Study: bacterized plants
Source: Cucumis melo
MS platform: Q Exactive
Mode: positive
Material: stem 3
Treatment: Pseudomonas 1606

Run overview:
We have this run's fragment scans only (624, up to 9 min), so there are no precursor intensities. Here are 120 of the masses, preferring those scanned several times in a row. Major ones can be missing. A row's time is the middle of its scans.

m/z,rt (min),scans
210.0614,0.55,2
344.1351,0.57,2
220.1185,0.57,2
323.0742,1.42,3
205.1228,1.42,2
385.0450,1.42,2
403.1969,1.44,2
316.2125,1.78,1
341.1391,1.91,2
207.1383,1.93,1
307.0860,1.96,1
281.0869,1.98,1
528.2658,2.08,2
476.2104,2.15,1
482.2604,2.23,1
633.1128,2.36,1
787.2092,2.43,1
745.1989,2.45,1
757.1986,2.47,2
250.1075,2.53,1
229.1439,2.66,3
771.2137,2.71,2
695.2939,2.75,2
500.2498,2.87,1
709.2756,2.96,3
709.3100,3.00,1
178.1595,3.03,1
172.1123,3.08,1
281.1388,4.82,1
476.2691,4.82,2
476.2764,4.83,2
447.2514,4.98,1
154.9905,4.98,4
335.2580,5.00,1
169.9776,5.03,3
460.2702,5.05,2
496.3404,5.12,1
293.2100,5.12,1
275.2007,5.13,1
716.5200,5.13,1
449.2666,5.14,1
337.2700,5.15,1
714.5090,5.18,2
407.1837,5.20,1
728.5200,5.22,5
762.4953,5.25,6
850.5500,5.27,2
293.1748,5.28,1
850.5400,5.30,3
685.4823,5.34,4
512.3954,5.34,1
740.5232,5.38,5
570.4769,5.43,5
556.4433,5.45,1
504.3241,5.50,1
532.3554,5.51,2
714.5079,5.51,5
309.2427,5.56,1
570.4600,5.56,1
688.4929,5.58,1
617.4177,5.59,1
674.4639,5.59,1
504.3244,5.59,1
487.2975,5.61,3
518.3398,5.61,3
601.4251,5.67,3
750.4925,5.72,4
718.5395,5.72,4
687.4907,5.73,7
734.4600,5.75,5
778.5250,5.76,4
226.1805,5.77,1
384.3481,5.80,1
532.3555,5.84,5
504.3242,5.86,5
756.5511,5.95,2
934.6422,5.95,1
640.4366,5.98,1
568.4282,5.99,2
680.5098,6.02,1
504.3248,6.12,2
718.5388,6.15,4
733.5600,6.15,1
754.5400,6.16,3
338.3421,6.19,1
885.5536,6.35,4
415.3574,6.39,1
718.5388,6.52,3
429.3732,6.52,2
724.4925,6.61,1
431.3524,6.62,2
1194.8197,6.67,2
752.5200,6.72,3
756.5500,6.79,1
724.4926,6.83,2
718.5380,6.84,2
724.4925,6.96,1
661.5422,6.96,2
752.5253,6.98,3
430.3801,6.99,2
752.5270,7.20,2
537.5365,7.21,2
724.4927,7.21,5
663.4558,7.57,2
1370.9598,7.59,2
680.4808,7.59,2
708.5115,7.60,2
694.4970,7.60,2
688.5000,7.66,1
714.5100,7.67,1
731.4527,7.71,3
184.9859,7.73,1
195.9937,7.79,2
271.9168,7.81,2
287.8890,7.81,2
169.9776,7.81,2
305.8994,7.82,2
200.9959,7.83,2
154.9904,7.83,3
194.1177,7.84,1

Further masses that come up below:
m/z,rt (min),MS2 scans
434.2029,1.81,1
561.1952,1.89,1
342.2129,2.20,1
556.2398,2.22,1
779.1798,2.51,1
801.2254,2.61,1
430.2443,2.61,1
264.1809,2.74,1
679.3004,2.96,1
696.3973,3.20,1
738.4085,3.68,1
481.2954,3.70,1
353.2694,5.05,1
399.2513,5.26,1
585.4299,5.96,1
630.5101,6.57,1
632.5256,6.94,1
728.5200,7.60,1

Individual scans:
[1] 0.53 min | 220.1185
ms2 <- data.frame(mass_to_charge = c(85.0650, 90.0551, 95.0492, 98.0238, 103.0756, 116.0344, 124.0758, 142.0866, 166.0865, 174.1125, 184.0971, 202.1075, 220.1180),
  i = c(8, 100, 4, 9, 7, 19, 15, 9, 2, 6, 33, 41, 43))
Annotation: Putatively pantothenic acid (C9H17NO5, [M+H]+): CC(C)(CO)C(O)C(=O)NCCC(=O)O. (Organooxygen compounds).
Annotated peaks: 85.0650 C5H9O+ | 90.0551 C3H8NO2+ | 95.0492 C6H7O+ | 98.0238 C4H4NO2+ | 103.0756 C5H11O2+ | 116.0344 C4H6NO3+ | 124.0758 C7H10NO+ | 142.0866 C7H12NO2+ loss of C2H6O3 | 166.0865 C9H12NO2+ loss of 3 H2O | 174.1125 C8H16NO3+ loss of CH2O2 | 184.0971 C9H14NO3+ loss of 2 H2O | 202.1075 C9H16NO4+ loss of H2O | 220.1180 precursor

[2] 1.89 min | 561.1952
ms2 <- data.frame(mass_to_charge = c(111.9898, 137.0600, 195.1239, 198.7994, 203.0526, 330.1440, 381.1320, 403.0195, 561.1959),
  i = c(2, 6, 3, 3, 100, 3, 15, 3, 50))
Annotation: [M+Na]+ of C26H34O12; probably Tanegoside (Not validated), COc1cc(C2OCC(C(OC3OC(CO)C(O)C(O)C3O)c3ccc(O)c(OC)c3)C2CO)ccc1O or a near isomer. Estimated probability 0.86. Likely class: Lignan glycosides.
Annotated peaks: 137.0600 C8H9O2+ | 203.0526 C6H12NaO6+ | 381.1320 C20H22NaO6+ | 561.1959 precursor
Structure candidates for C26H34O12 [M+Na]+, most likely first: Tanegoside (Not validated), COc1cc(C2OCC(C(OC3OC(CO)C(O)C(O)C3O)c3ccc(O)c(OC)c3)C2CO)ccc1O: 0.18 | something else: 0.82

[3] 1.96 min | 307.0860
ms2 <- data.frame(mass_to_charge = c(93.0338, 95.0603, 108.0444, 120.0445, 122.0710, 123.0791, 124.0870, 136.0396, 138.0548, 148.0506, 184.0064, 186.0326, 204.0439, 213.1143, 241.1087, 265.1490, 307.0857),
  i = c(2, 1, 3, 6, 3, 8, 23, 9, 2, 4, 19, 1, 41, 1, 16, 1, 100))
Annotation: [M+H]+ of C13H14N4O3S, probably Cc1cc(C)nc(NS(=O)(=O)c2ccc(NC=O)cc2)n1. Estimated probability 0.73. Likely class: Benzene and substituted derivatives.
Annotated peaks: 93.0338 C6H5O+ | 108.0444 C6H6NO+ | 120.0445 C7H6NO+ | 122.0710 C6H8N3+ | 123.0791 C6H9N3+• | 124.0870 C6H10N3+ | 136.0396 C7H6NO2+ | 148.0506 C7H6N3O+ | 184.0064 C7H6NO3S+ | 204.0439 C6H10N3O3S+ | 241.1087 C13H13N4O+ loss of H2O2S | 307.0857 precursor
Structure candidates for C13H14N4O3S [M+H]+, most likely first: Cc1cc(C)nc(NS(=O)(=O)c2ccc(NC=O)cc2)n1: 0.73 | something else: 0.27

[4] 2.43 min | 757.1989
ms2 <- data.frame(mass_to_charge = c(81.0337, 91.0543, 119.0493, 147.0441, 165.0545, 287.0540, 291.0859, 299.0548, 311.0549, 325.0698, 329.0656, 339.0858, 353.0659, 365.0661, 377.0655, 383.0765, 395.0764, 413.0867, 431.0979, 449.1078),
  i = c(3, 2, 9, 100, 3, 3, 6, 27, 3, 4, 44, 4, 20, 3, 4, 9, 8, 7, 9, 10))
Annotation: Isoorientin 2''-[p-coumaroyl-(->6)-glucoside], O=C(C=Cc1ccc(O)cc1)OCC1OC(OC2C(c3c(O)cc4oc(-c5ccc(O)c(O)c5)cc(=O)c4c3O)OC(CO)C(O)C2O)C(O)C(O)C1O or a close isomer (C36H36O18, [M+H]+). Estimated probability 0.99. Likely class: Flavonoids.
Annotated peaks: 119.0493 C8H7O+ | 147.0441 C9H7O2+ | 291.0859 C15H15O6+ | 299.0548 C16H11O6+ | 329.0656 C17H13O7+ | 353.0659 C19H13O7+ | 377.0655 C21H13O7+ | 383.0765 C20H15O8+ | 395.0764 C21H15O8+ | 413.0867 C21H17O9+ | 431.0979 C21H19O10+ | 449.1078 C21H21O11+
Structure candidates for C36H36O18 [M+H]+, most likely first: Isoorientin 2''-[p-coumaroyl-(->6)-glucoside], O=C(C=Cc1ccc(O)cc1)OCC1OC(OC2C(c3c(O)cc4oc(-c5ccc(O)c(O)c5)cc(=O)c4c3O)OC(CO)C(O)C2O)C(O)C(O)C1O: 0.10 | O=C(C=Cc1ccc(O)cc1)OCC1OC(Oc2cc3oc(-c4ccc(O)c(O)c4)cc(=O)c3c(O)c2C2OC(CO)C(O)C(O)C2O)C(O)C(O)C1O (in silico): 0.07 | something else: 0.83

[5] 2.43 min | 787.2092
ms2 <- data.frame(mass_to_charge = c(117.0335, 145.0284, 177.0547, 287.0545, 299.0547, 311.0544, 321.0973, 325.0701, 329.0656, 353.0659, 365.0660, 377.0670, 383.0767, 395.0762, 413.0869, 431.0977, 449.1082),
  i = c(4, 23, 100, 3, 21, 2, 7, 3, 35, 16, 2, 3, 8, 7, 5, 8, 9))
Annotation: COc1cc(C=CC(=O)OCC2OC(OC3C(c4c(O)cc5oc(-c6ccc(O)c(O)c6)cc(=O)c5c4O)OC(CO)C(O)C3O)C(O)C(O)C2O)ccc1O or a close isomer (C37H38O19, [M+H]+). Estimated probability 0.99. Likely class: Flavonoids.
Annotated peaks: 145.0284 C9H5O2+ | 177.0547 C10H9O3+ | 299.0547 C16H11O6+ | 321.0973 C16H17O7+ | 329.0656 C17H13O7+ | 353.0659 C19H13O7+ | 383.0767 C20H15O8+ | 395.0762 C21H15O8+ | 413.0869 C21H17O9+ | 431.0977 C21H19O10+ | 449.1082 C21H21O11+
Structure candidates for C37H38O19 [M+H]+, most likely first: COc1cc(C=CC(=O)OCC2OC(OC3C(c4c(O)cc5oc(-c6ccc(O)c(O)c6)cc(=O)c5c4O)OC(CO)C(O)C3O)C(O)C(O)C2O)ccc1O: 0.19 | 7-O-(6-feruoylglucosyl)isoorientin, COc1cc(C=CC(=O)OCC2OC(Oc3cc4oc(-c5ccc(O)c(O)c5)cc(=O)c4c(O)c3C3OC(CO)C(O)C(O)C3O)C(O)C(O)C2O)ccc1O: 0.08 | something else: 0.73

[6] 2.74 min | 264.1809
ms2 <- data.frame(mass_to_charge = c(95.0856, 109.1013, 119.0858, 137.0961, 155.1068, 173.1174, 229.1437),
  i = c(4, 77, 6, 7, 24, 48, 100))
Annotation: Tentatively the lipid MG 9:1;O (C12H22O5, [M+NH4]+). Estimated probability 0.57.
Annotated peaks: 109.1013 C8H13+ | 119.0858 C9H11+ | 137.0961 C9H13O+ | 155.1068 C9H15O2+ | 173.1174 C9H17O3+ loss of C3H9NO2 | 229.1437 C12H21O4+ loss of H2O + NH3

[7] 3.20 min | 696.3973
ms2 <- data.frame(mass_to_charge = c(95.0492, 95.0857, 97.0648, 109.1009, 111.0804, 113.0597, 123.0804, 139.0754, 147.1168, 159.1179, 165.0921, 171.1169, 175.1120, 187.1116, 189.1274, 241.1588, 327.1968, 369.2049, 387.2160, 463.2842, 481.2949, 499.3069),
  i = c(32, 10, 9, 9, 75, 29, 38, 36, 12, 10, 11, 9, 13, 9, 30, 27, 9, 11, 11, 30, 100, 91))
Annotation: [M+NH4]+ of C36H54O12. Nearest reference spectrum arvenin III, CC(C)(O)C=CC(=O)C(C)(O)C1C(O)CC2(C)C3CC=C4C(CC(OC5OC(CO)C(O)C(O)C5O)C(=O)C4(C)C)C3(C)C(=O)CC12C; the fit is partial, so an isomer is as likely. Compound class: Lipids and lipid-like molecules / Steroids and steroid derivatives.
Annotated peaks: 95.0492 C6H7O+ | 95.0857 C7H11+ | 97.0648 C6H9O+ | 109.1009 C8H13+ | 111.0804 C7H11O+ | 113.0597 C6H9O2+ | 123.0804 C8H11O+ | 139.0754 C8H11O2+ | 147.1168 C11H15+ | 159.1179 C12H15+ | 171.1169 C13H15+ | 175.1120 C12H15O+ | 187.1116 C13H15O+ | 189.1274 C13H17O+ | 241.1588 C17H21O+ | 369.2049 C23H29O4+ | 387.2160 C23H31O5+ | 499.3069 C30H43O6+

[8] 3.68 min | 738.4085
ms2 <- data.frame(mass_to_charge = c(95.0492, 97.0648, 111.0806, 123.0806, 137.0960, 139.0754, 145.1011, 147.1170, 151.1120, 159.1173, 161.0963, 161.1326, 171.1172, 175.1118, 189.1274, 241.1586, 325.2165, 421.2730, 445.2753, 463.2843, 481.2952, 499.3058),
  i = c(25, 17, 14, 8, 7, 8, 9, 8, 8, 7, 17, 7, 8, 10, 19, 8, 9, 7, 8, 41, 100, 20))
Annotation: Putatively Cucurbitacin B 2-O-beta-D-glucoside (C38H56O13, [M+NH4]+): CC(=O)OC(C)(C)C=CC(=O)C(C)(O)C1C(O)CC2(C)C3CC=C4C(CC(OC5OC(CO)C(O)C(O)C5O)C(=O)C4(C)C)C3(C)C(=O)CC12C Stereochemistry is not determined. Compound class: Lipids and lipid-like molecules > Steroids and steroid derivatives.
Annotated peaks: 95.0492 C6H7O+ | 97.0648 C6H9O+ | 111.0806 C7H11O+ | 123.0806 C8H11O+ | 137.0960 C9H13O+ | 139.0754 C8H11O2+ | 145.1011 C11H13+ | 147.1170 C11H15+ | 151.1120 C10H15O+ | 159.1173 C12H15+ | 161.0963 C11H13O+ | 161.1326 C12H17+ | 171.1172 C13H15+ | 175.1118 C12H15O+ | 189.1274 C13H17O+ | 241.1586 C17H21O+ | 325.2165 C22H29O2+ | 421.2730 C28H37O3+ | 481.2952 C30H41O5+

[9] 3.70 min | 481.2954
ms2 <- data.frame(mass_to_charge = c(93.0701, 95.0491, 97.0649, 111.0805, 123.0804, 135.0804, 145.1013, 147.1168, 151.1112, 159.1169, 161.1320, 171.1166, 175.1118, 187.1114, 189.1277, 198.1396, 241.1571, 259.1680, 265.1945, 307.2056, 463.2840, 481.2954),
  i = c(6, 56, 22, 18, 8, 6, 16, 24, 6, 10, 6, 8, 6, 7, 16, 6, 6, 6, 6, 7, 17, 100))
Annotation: [M+H-2H2O]+ of C30H44O7; probably Cucurbitacin D, CC(C)(O)C=CC(=O)C(C)(O)C1C(O)CC2(C)C3CC=C4C(CC(O)C(=O)C4(C)C)C3(C)C(=O)CC12C or a near isomer. Estimated probability 0.74. Likely class: Steroids and steroid derivatives.
Annotated peaks: 93.0701 C7H9+ | 95.0491 C6H7O+ | 97.0649 C6H9O+ | 111.0805 C7H11O+ | 123.0804 C8H11O+ | 135.0804 C9H11O+ | 145.1013 C11H13+ | 147.1168 C11H15+ | 151.1112 C10H15O+ | 159.1169 C12H15+ | 161.1320 C12H17+ | 171.1166 C13H15+ | 175.1118 C12H15O+ | 187.1114 C13H15O+ | 189.1277 C13H17O+ | 198.1396 C15H18+• | 265.1945 C20H25+ | 307.2056 C22H27O+ | 463.2840 C30H39O4+ loss of H2O | 481.2954 precursor
Structure candidates, most likely first: Cucurbitacin D, CC(C)(O)C=CC(=O)C(C)(O)C1C(O)CC2(C)C3CC=C4C(CC(O)C(=O)C4(C)C)C3(C)C(=O)CC12C as [M+H-2H2O]+: 0.23 | C=C(C)C=CC(=O)C(C)(O)C1C(O)CC2(C)C3CC=C4C(CC(O)C(=O)C4(C)C)C3(C)C(=O)CC12C as [M+H-H2O]+: 0.13 | something else: 0.64

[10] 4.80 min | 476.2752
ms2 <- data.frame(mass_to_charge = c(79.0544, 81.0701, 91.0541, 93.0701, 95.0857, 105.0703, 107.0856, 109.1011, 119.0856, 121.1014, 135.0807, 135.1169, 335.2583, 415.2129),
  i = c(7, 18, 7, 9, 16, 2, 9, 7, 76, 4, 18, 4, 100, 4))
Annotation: Lipid: LPE 18:3 (C23H42NO7P, [M+H]+).
Annotated peaks: 79.0544 C6H7+ | 81.0701 C6H9+ | 91.0541 C7H7+ | 93.0701 C7H9+ | 95.0857 C7H11+ | 107.0856 C8H11+ | 109.1011 C8H13+ | 119.0856 C9H11+ | 135.0807 C9H11O+ | 135.1169 C10H15+ | 335.2583 C21H35O3+

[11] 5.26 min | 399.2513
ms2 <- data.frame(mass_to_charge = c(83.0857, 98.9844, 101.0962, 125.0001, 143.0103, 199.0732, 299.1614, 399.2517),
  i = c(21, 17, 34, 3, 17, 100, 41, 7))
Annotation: Neutral formula C18H39O7P ([M+H]+); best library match Tri(butoxyethyl)phosphate, SMILES C(COCCCC)OP(=O)(OCCOCCCC)OCCOCCCC. (Organic acids and derivatives > Organic phosphoric acids and derivatives).
Annotated peaks: 83.0857 C6H11+ | 98.9844 H4O4P+ | 101.0962 C6H13O+ | 125.0001 C2H6O4P+ | 143.0103 C2H8O5P+ | 199.0732 C6H16O5P+ | 299.1614 C12H28O6P+ | 399.2517 precursor

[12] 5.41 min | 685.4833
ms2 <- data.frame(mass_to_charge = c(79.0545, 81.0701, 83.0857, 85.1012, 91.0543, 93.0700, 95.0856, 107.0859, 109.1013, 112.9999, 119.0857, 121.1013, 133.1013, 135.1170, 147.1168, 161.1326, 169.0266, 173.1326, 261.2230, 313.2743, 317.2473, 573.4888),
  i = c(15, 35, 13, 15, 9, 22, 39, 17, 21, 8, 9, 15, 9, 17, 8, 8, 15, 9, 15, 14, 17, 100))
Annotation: [M+H]+ of C38H69O8P; a weak lead is CCC=CCC=CCC=CCCCCCCCC(=O)OC(COC(=O)CCCCCCCCCCCCCCC)COP(=O)(O)OC or something close to it. Estimated probability 0.56. Likely class: Glycerophospholipids.
Annotated peaks: 79.0545 C6H7+ | 81.0701 C6H9+ | 83.0857 C6H11+ | 85.1012 C6H13+ | 91.0543 C7H7+ | 93.0700 C7H9+ | 95.0856 C7H11+ | 107.0859 C8H11+ | 109.1013 C8H13+ | 112.9999 CH6O4P+ | 119.0857 C9H11+ | 121.1013 C9H13+ | 133.1013 C10H13+ | 135.1170 C10H15+ | 147.1168 C11H15+ | 161.1326 C12H17+ | 169.0266 C4H10O5P+ | 173.1326 C13H17+ | 313.2743 C19H37O3+ | 317.2473 C21H33O2+ | 573.4888 C37H65O4+

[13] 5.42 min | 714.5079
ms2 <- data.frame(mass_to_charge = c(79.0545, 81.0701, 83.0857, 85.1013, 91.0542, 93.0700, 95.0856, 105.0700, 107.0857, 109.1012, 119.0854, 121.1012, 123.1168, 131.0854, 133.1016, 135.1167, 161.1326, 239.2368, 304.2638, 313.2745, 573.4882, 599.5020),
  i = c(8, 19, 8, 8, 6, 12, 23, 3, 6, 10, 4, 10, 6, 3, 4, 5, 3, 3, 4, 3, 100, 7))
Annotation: Lipid: PE 34:3 (C39H72NO8P, [M+H]+).
Annotated peaks: 79.0545 C6H7+ | 81.0701 C6H9+ | 83.0857 C6H11+ | 85.1013 C6H13+ | 91.0542 C7H7+ | 93.0700 C7H9+ | 95.0856 C7H11+ | 107.0857 C8H11+ | 109.1012 C8H13+ | 119.0854 C9H11+ | 121.1012 C9H13+ | 123.1168 C9H15+ | 135.1167 C10H15+ | 573.4882 C37H65O4+

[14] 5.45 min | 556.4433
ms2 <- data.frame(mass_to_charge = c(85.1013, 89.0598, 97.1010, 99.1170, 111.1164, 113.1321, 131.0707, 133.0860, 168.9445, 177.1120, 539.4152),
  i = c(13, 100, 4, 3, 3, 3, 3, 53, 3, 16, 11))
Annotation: [M+NH4]+ of C28H58O9; a weak lead is Octaethylene glycol monododecyl ether, CCCCCCCCCCCCOCCOCCOCCOCCOCCOCCOCCOCCO or something close to it. Estimated probability 0.57. Likely class: Organooxygen compounds.
Annotated peaks: 85.1013 C6H13+ | 89.0598 C4H9O2+ | 133.0860 C6H13O3+ | 177.1120 C8H17O4+ | 539.4152 C28H59O9+ loss of NH3

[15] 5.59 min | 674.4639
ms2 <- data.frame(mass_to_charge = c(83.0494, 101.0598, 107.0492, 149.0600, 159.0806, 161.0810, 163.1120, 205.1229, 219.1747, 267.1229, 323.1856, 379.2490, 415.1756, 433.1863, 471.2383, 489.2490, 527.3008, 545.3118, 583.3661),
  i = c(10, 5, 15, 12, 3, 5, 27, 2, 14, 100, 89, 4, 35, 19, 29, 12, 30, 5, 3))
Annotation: [M+NH4]+ of C39H60O8, probably CC(C)(C)c1cc(CCC(=O)OCC(CO)(CO)COC(=O)CCc2cc(C(C)(C)C)c(O)c(C(C)(C)C)c2)cc(C(C)(C)C)c1O. Estimated probability 0.77. Likely class: Benzene and substituted derivatives.
Annotated peaks: 83.0494 C5H7O+ | 101.0598 C5H9O2+ | 107.0492 C7H7O+ hydroxybenzyl | 149.0600 C9H9O2+ | 161.0810 C7H13O4+ | 163.1120 C11H15O+ | 219.1747 C15H23O+ | 267.1229 C14H19O5+ | 323.1856 C18H27O5+ | 379.2490 C22H35O5+ | 433.1863 C23H29O8+ | 489.2490 C27H37O8+ | 545.3118 C31H45O8+
Structure candidates for C39H60O8 [M+NH4]+, most likely first: CC(C)(C)c1cc(CCC(=O)OCC(CO)(CO)COC(=O)CCc2cc(C(C)(C)C)c(O)c(C(C)(C)C)c2)cc(C(C)(C)C)c1O: 0.77 | something else: 0.23

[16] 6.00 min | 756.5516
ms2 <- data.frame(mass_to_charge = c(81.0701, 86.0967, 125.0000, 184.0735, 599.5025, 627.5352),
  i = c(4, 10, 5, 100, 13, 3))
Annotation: phosphatidylcholine; PC 34:3; C42H78NO8P; [M+H]+. Sum composition; the individual chains are not resolved.
Annotated peaks: 86.0967 C5H12N+ | 125.0000 C2H6O4P+ | 184.0735 C5H15NO4P+ | 599.5025 C39H67O4+

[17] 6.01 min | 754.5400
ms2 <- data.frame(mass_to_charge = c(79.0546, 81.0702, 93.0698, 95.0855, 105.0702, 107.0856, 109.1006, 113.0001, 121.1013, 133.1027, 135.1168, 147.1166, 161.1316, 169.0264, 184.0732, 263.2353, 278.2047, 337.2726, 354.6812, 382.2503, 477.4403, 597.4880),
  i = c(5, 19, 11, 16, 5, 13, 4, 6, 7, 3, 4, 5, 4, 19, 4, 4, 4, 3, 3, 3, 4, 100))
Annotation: Probably PA 39:5, C42H73O8P, as [M+NH4]+. Estimated probability 0.81.
Annotated peaks: 79.0546 C6H7+ | 81.0702 C6H9+ | 93.0698 C7H9+ | 95.0855 C7H11+ | 105.0702 C8H9+ | 107.0856 C8H11+ | 113.0001 CH6O4P+ | 121.1013 C9H13+ | 147.1166 C11H15+ | 169.0264 C4H10O5P+

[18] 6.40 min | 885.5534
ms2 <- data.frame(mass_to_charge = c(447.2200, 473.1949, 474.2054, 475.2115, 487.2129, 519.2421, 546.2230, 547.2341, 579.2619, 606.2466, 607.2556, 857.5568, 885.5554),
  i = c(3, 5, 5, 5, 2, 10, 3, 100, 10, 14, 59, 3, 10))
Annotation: [M+H]+ of C55H72N4O6; a weak lead is Pheophytin-b, C=Cc1c(C)c2cc3nc(c4c5[nH]c(cc6nc(cc1[nH]2)C(C=O)=C6CC)c(C)c5C(=O)C4C(=O)OC)C(CCC(=O)OCC=C(C)CCCC(C)CCCC(C)CCCC(C)C)C3C or something close to it. Estimated probability 0.66. Likely class: Tetrapyrroles and derivatives.
Annotated peaks: 547.2341 C33H31N4O4+ | 579.2619 C34H35N4O5+ | 606.2466 C35H34N4O6+• | 607.2556 C35H35N4O6+ | 885.5554 precursor

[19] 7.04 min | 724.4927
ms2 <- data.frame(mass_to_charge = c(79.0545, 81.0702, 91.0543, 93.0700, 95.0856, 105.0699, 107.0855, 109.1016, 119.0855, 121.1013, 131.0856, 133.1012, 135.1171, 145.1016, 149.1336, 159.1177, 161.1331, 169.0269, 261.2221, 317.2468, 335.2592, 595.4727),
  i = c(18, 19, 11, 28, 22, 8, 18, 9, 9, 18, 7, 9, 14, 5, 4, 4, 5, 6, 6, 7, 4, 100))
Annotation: [M+NH4]+ of C40H67O8P; probably CCC=CCC=CCC=CCCCCCCCC(=O)OCC(COP(=O)(O)OC)OC(=O)CCCCCCCC=CCC=CCC=CCC or a near isomer. Estimated probability 0.81.
Annotated peaks: 79.0545 C6H7+ | 81.0702 C6H9+ | 91.0543 C7H7+ | 93.0700 C7H9+ | 95.0856 C7H11+ | 105.0699 C8H9+ | 107.0855 C8H11+ | 109.1016 C8H13+ | 119.0855 C9H11+ | 121.1013 C9H13+ | 131.0856 C10H11+ | 133.1012 C10H13+ | 135.1171 C10H15+ | 145.1016 C11H13+ | 159.1177 C12H15+ | 161.1331 C12H17+ | 169.0269 C4H10O5P+ | 261.2221 C18H29O+ | 317.2468 C21H33O2+ | 335.2592 C21H35O3+

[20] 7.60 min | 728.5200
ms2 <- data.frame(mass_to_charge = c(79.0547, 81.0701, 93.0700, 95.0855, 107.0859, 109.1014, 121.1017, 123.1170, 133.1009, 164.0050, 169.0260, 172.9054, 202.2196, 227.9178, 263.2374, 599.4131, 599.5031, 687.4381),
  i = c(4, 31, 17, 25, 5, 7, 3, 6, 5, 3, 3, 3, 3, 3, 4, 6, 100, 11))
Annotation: [M+NH4]+ of C40H71O8P; probably CCCCCC=CCC=CCCCCCCCC(=O)OCC(COP(=O)(O)OC)OC(=O)CCCCCCCC=CCC=CCCCCC or a near isomer. Estimated probability 0.72.
Annotated peaks: 79.0547 C6H7+ | 81.0701 C6H9+ | 93.0700 C7H9+ | 95.0855 C7H11+ | 107.0859 C8H11+ | 109.1014 C8H13+ | 123.1170 C9H15+ | 133.1009 C10H13+ | 599.5031 C39H67O4+

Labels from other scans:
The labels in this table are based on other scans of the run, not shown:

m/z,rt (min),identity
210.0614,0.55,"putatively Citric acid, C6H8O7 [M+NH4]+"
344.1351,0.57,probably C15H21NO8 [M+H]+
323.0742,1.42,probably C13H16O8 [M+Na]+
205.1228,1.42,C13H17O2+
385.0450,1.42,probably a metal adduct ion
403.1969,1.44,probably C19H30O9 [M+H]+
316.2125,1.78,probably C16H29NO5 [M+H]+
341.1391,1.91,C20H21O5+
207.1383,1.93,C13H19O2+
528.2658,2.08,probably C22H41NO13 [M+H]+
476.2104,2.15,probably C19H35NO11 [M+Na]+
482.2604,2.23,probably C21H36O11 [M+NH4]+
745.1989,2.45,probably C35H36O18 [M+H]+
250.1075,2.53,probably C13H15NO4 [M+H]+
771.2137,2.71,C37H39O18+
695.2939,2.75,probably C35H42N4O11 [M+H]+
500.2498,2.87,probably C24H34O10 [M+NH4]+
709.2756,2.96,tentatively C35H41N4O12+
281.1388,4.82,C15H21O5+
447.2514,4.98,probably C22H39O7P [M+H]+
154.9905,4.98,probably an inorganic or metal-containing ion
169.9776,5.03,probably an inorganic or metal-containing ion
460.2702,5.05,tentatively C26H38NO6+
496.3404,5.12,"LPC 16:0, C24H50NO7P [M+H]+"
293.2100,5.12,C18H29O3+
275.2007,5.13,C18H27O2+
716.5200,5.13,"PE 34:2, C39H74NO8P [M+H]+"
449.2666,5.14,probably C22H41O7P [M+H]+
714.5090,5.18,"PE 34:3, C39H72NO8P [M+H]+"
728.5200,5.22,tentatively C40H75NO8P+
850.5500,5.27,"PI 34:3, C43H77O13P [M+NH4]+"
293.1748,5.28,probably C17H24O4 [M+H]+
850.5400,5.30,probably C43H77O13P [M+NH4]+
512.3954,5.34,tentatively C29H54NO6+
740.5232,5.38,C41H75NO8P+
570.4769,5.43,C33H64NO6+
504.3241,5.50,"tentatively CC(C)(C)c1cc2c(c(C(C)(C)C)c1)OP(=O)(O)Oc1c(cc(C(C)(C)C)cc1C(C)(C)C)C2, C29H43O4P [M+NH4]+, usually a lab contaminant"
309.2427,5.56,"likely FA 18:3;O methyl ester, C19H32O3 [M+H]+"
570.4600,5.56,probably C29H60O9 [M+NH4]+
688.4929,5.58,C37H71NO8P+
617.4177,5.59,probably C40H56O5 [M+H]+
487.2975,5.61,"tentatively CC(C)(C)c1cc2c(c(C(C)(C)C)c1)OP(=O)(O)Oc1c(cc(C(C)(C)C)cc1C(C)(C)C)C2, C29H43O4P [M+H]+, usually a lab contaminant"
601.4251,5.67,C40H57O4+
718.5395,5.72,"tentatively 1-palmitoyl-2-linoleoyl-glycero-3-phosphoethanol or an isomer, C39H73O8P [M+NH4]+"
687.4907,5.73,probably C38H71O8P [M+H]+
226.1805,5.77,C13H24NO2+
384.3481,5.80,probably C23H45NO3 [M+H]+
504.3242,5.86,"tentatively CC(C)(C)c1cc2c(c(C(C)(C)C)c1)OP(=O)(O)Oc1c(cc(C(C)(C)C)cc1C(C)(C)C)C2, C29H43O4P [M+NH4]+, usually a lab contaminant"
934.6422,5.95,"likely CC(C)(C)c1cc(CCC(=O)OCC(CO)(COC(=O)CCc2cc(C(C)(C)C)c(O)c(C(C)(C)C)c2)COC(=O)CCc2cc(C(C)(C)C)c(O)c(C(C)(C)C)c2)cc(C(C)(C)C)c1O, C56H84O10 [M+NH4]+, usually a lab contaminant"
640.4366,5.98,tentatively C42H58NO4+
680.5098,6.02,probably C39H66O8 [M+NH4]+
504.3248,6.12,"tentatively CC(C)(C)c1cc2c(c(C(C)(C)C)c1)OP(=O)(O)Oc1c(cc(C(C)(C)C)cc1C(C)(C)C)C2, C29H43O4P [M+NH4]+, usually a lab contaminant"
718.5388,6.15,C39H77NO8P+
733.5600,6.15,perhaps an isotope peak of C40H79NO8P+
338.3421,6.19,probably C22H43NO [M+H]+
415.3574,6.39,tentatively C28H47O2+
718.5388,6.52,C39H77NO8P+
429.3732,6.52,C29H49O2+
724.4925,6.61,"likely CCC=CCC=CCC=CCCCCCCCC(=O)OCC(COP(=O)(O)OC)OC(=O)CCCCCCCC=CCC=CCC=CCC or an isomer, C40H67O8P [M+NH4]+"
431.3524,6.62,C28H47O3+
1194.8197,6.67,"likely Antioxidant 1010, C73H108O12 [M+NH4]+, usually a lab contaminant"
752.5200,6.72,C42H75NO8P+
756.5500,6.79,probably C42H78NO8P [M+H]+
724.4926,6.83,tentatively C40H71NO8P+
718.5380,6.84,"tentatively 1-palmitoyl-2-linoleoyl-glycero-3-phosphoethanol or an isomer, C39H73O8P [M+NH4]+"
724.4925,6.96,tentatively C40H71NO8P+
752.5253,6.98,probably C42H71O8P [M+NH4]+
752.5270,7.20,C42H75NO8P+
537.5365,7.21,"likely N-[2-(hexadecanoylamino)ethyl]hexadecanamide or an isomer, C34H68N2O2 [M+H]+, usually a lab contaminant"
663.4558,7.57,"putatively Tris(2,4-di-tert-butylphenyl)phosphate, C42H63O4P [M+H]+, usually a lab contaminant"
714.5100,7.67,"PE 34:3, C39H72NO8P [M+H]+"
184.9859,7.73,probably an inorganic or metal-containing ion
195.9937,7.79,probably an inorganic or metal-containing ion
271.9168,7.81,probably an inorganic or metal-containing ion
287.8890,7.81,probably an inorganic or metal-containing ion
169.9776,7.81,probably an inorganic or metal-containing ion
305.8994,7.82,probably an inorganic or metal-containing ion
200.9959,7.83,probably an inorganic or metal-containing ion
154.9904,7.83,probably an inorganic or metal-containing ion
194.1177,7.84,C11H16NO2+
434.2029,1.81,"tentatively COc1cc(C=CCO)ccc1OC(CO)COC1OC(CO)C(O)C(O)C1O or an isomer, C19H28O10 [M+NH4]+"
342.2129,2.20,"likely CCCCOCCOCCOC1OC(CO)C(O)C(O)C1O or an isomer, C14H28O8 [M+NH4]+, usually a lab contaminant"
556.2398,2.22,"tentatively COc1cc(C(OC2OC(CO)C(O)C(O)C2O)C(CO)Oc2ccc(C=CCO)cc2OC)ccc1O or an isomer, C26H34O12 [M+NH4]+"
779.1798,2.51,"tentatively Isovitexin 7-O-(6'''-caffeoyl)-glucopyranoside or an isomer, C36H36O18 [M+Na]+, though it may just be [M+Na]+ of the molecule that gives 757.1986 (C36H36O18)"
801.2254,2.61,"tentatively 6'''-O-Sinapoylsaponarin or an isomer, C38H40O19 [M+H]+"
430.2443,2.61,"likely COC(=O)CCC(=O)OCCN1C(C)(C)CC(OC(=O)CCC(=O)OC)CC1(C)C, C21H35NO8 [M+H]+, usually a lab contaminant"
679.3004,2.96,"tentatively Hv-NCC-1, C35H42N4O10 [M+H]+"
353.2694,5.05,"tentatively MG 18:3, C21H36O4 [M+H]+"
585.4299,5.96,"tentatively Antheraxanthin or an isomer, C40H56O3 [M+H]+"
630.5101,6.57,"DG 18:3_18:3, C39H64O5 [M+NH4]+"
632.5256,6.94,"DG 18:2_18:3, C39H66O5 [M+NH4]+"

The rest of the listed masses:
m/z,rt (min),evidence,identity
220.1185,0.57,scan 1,"putatively pantothenic acid, C9H17NO5 [M+H]+"
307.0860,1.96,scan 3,"likely Cc1cc(C)nc(NS(=O)(=O)c2ccc(NC=O)cc2)n1, C13H14N4O3S [M+H]+"
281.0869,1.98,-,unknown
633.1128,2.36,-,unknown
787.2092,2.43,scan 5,"COc1cc(C=CC(=O)OCC2OC(OC3C(c4c(O)cc5oc(-c6ccc(O)c(O)c6)cc(=O)c5c4O)OC(CO)C(O)C3O)C(O)C(O)C2O)ccc1O or an isomer, C37H38O19 [M+H]+"
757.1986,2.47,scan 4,"Isoorientin 2''-[p-coumaroyl-(->6)-glucoside] or an isomer, C36H36O18 [M+H]+"
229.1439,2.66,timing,probably [M+H-H2O]+ of the molecule that gives 264.1809 (tentatively MG 9:1;O)
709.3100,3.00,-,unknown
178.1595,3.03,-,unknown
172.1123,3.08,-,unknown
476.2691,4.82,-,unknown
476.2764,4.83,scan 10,"LPE 18:3, C23H42NO7P [M+H]+"
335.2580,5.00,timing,probably [M+H-H2O]+ of the molecule that gives 353.2694 (tentatively MG 18:3)
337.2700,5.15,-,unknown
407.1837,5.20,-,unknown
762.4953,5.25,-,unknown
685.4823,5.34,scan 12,"tentatively CCC=CCC=CCC=CCCCCCCCC(=O)OC(COC(=O)CCCCCCCCCCCCCCC)COP(=O)(O)OC or an isomer, C38H69O8P [M+H]+"
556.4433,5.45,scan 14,"tentatively Octaethylene glycol monododecyl ether or an isomer, C28H58O9 [M+NH4]+, usually a lab contaminant"
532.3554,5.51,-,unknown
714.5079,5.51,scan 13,"PE 34:3, C39H72NO8P [M+H]+"
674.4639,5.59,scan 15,"likely CC(C)(C)c1cc(CCC(=O)OCC(CO)(CO)COC(=O)CCc2cc(C(C)(C)C)c(O)c(C(C)(C)C)c2)cc(C(C)(C)C)c1O, C39H60O8 [M+NH4]+, usually a lab contaminant"
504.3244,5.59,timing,"probably [M+NH4]+ of the molecule that gives 487.2975 (C29H43O4P), usually a lab contaminant"
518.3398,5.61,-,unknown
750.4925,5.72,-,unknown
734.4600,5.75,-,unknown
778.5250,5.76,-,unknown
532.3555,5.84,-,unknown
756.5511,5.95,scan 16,"PC 34:3, C42H78NO8P [M+H]+"
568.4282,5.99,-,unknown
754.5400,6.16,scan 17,"likely PA 39:5, C42H73O8P [M+NH4]+"
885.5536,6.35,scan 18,"tentatively Pheophytin-b or an isomer, C55H72N4O6 [M+H]+"
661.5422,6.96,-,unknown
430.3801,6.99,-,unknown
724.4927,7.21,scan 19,"likely CCC=CCC=CCC=CCCCCCCCC(=O)OCC(COP(=O)(O)OC)OC(=O)CCCCCCCC=CCC=CCC=CCC or an isomer, C40H67O8P [M+NH4]+"
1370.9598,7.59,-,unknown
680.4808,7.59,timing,"probably [M+NH4]+ of the molecule that gives 663.4558 (putatively Tris(2,4-di-tert-butylphenyl)phosphate), usually a lab contaminant"
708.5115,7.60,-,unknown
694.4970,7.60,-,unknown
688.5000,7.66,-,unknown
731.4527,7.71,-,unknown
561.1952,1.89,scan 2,"likely Tanegoside (Not validated) or an isomer, C26H34O12 [M+Na]+"
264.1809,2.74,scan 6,"tentatively MG 9:1;O, C12H22O5 [M+NH4]+"
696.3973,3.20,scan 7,"tentatively arvenin III or an isomer, C36H54O12 [M+NH4]+"
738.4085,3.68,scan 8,"putatively Cucurbitacin B 2-O-beta-D-glucoside or an isomer, C38H56O13 [M+NH4]+"
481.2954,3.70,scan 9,"likely Cucurbitacin D or an isomer, C30H44O7 [M+H-2H2O]+"
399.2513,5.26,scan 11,"putatively Tri(butoxyethyl)phosphate, C18H39O7P [M+H]+, usually a lab contaminant"
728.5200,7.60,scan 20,"likely CCCCCC=CCC=CCCCCCCCC(=O)OCC(COP(=O)(O)OC)OC(=O)CCCCCCCC=CCC=CCCCCC or an isomer, C40H71O8P [M+NH4]+"

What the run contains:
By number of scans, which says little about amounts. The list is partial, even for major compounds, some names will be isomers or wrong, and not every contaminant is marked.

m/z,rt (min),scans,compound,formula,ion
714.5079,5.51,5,PE 34:3,C39H72NO8P,[M+H]+
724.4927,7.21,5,likely CCC=CCC=CCC=CCCCCCCCC(=O)OCC(COP(=O)(O)OC)OC(=O)CCCCCCCC=CCC=CCC=CCC or an isomer,C40H67O8P,[M+NH4]+
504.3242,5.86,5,"tentatively CC(C)(C)c1cc2c(c(C(C)(C)C)c1)OP(=O)(O)Oc1c(cc(C(C)(C)C)cc1C(C)(C)C)C2, usually a lab contaminant",C29H43O4P,[M+NH4]+
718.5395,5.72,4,tentatively 1-palmitoyl-2-linoleoyl-glycero-3-phosphoethanol or an isomer,C39H73O8P,[M+NH4]+
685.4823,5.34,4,tentatively CCC=CCC=CCC=CCCCCCCCC(=O)OC(COC(=O)CCCCCCCCCCCCCCC)COP(=O)(O)OC or an isomer,C38H69O8P,[M+H]+
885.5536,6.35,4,tentatively Pheophytin-b or an isomer,C55H72N4O6,[M+H]+
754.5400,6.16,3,likely PA 39:5,C42H73O8P,[M+NH4]+
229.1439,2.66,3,tentatively MG 9:1;O,C12H22O5,probably [M+H-H2O]+
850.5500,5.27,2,PI 34:3,C43H77O13P,[M+NH4]+
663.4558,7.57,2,"putatively Tris(2,4-di-tert-butylphenyl)phosphate, usually a lab contaminant",C42H63O4P,[M+H]+
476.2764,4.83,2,LPE 18:3,C23H42NO7P,[M+H]+
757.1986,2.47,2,Isoorientin 2''-[p-coumaroyl-(->6)-glucoside] or an isomer,C36H36O18,[M+H]+
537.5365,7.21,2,"likely N-[2-(hexadecanoylamino)ethyl]hexadecanamide or an isomer, usually a lab contaminant",C34H68N2O2,[M+H]+
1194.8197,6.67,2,"likely Antioxidant 1010, usually a lab contaminant",C73H108O12,[M+NH4]+
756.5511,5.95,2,PC 34:3,C42H78NO8P,[M+H]+
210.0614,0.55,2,putatively Citric acid,C6H8O7,[M+NH4]+
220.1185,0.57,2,putatively pantothenic acid,C9H17NO5,[M+H]+
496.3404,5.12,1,LPC 16:0,C24H50NO7P,[M+H]+
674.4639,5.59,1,"likely CC(C)(C)c1cc(CCC(=O)OCC(CO)(CO)COC(=O)CCc2cc(C(C)(C)C)c(O)c(C(C)(C)C)c2)cc(C(C)(C)C)c1O, usually a lab contaminant",C39H60O8,[M+NH4]+
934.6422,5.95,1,"likely CC(C)(C)c1cc(CCC(=O)OCC(CO)(COC(=O)CCc2cc(C(C)(C)C)c(O)c(C(C)(C)C)c2)COC(=O)CCc2cc(C(C)(C)C)c(O)c(C(C)(C)C)c2)cc(C(C)(C)C)c1O, usually a lab contaminant",C56H84O10,[M+NH4]+
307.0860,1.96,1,likely Cc1cc(C)nc(NS(=O)(=O)c2ccc(NC=O)cc2)n1,C13H14N4O3S,[M+H]+
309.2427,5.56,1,likely FA 18:3;O methyl ester,C19H32O3,[M+H]+
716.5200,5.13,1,PE 34:2,C39H74NO8P,[M+H]+
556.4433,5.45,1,"tentatively Octaethylene glycol monododecyl ether or an isomer, usually a lab contaminant",C28H58O9,[M+NH4]+
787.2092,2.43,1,COc1cc(C=CC(=O)OCC2OC(OC3C(c4c(O)cc5oc(-c6ccc(O)c(O)c6)cc(=O)c5c4O)OC(CO)C(O)C3O)C(O)C(O)C2O)ccc1O or an isomer,C37H38O19,[M+H]+
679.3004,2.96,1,tentatively Hv-NCC-1,C35H42N4O10,[M+H]+
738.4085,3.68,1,putatively Cucurbitacin B 2-O-beta-D-glucoside or an isomer,C38H56O13,[M+NH4]+
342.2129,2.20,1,"likely CCCCOCCOCCOC1OC(CO)C(O)C(O)C1O or an isomer, usually a lab contaminant",C14H28O8,[M+NH4]+
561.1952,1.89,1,likely Tanegoside (Not validated) or an isomer,C26H34O12,[M+Na]+
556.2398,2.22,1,tentatively COc1cc(C(OC2OC(CO)C(O)C(O)C2O)C(CO)Oc2ccc(C=CCO)cc2OC)ccc1O or an isomer,C26H34O12,[M+NH4]+
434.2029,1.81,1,tentatively COc1cc(C=CCO)ccc1OC(CO)COC1OC(CO)C(O)C(O)C1O or an isomer,C19H28O10,[M+NH4]+
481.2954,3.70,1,likely Cucurbitacin D or an isomer,C30H44O7,[M+H-2H2O]+
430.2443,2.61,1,"likely COC(=O)CCC(=O)OCCN1C(C)(C)CC(OC(=O)CCC(=O)OC)CC1(C)C, usually a lab contaminant",C21H35NO8,[M+H]+
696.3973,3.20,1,tentatively arvenin III or an isomer,C36H54O12,[M+NH4]+
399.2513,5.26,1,"putatively Tri(butoxyethyl)phosphate, usually a lab contaminant",C18H39O7P,[M+H]+
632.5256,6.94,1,DG 18:2_18:3,C39H66O5,[M+NH4]+
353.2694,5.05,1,tentatively MG 18:3,C21H36O4,[M+H]+
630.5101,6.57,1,DG 18:3_18:3,C39H64O5,[M+NH4]+
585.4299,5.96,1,tentatively Antheraxanthin or an isomer,C40H56O3,[M+H]+
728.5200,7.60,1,likely CCCCCC=CCC=CCCCCCCCC(=O)OCC(COP(=O)(O)OC)OC(=O)CCCCCCCC=CCC=CCCCCC or an isomer,C40H71O8P,[M+NH4]+
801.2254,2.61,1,tentatively 6'''-O-Sinapoylsaponarin or an isomer,C38H40O19,[M+H]+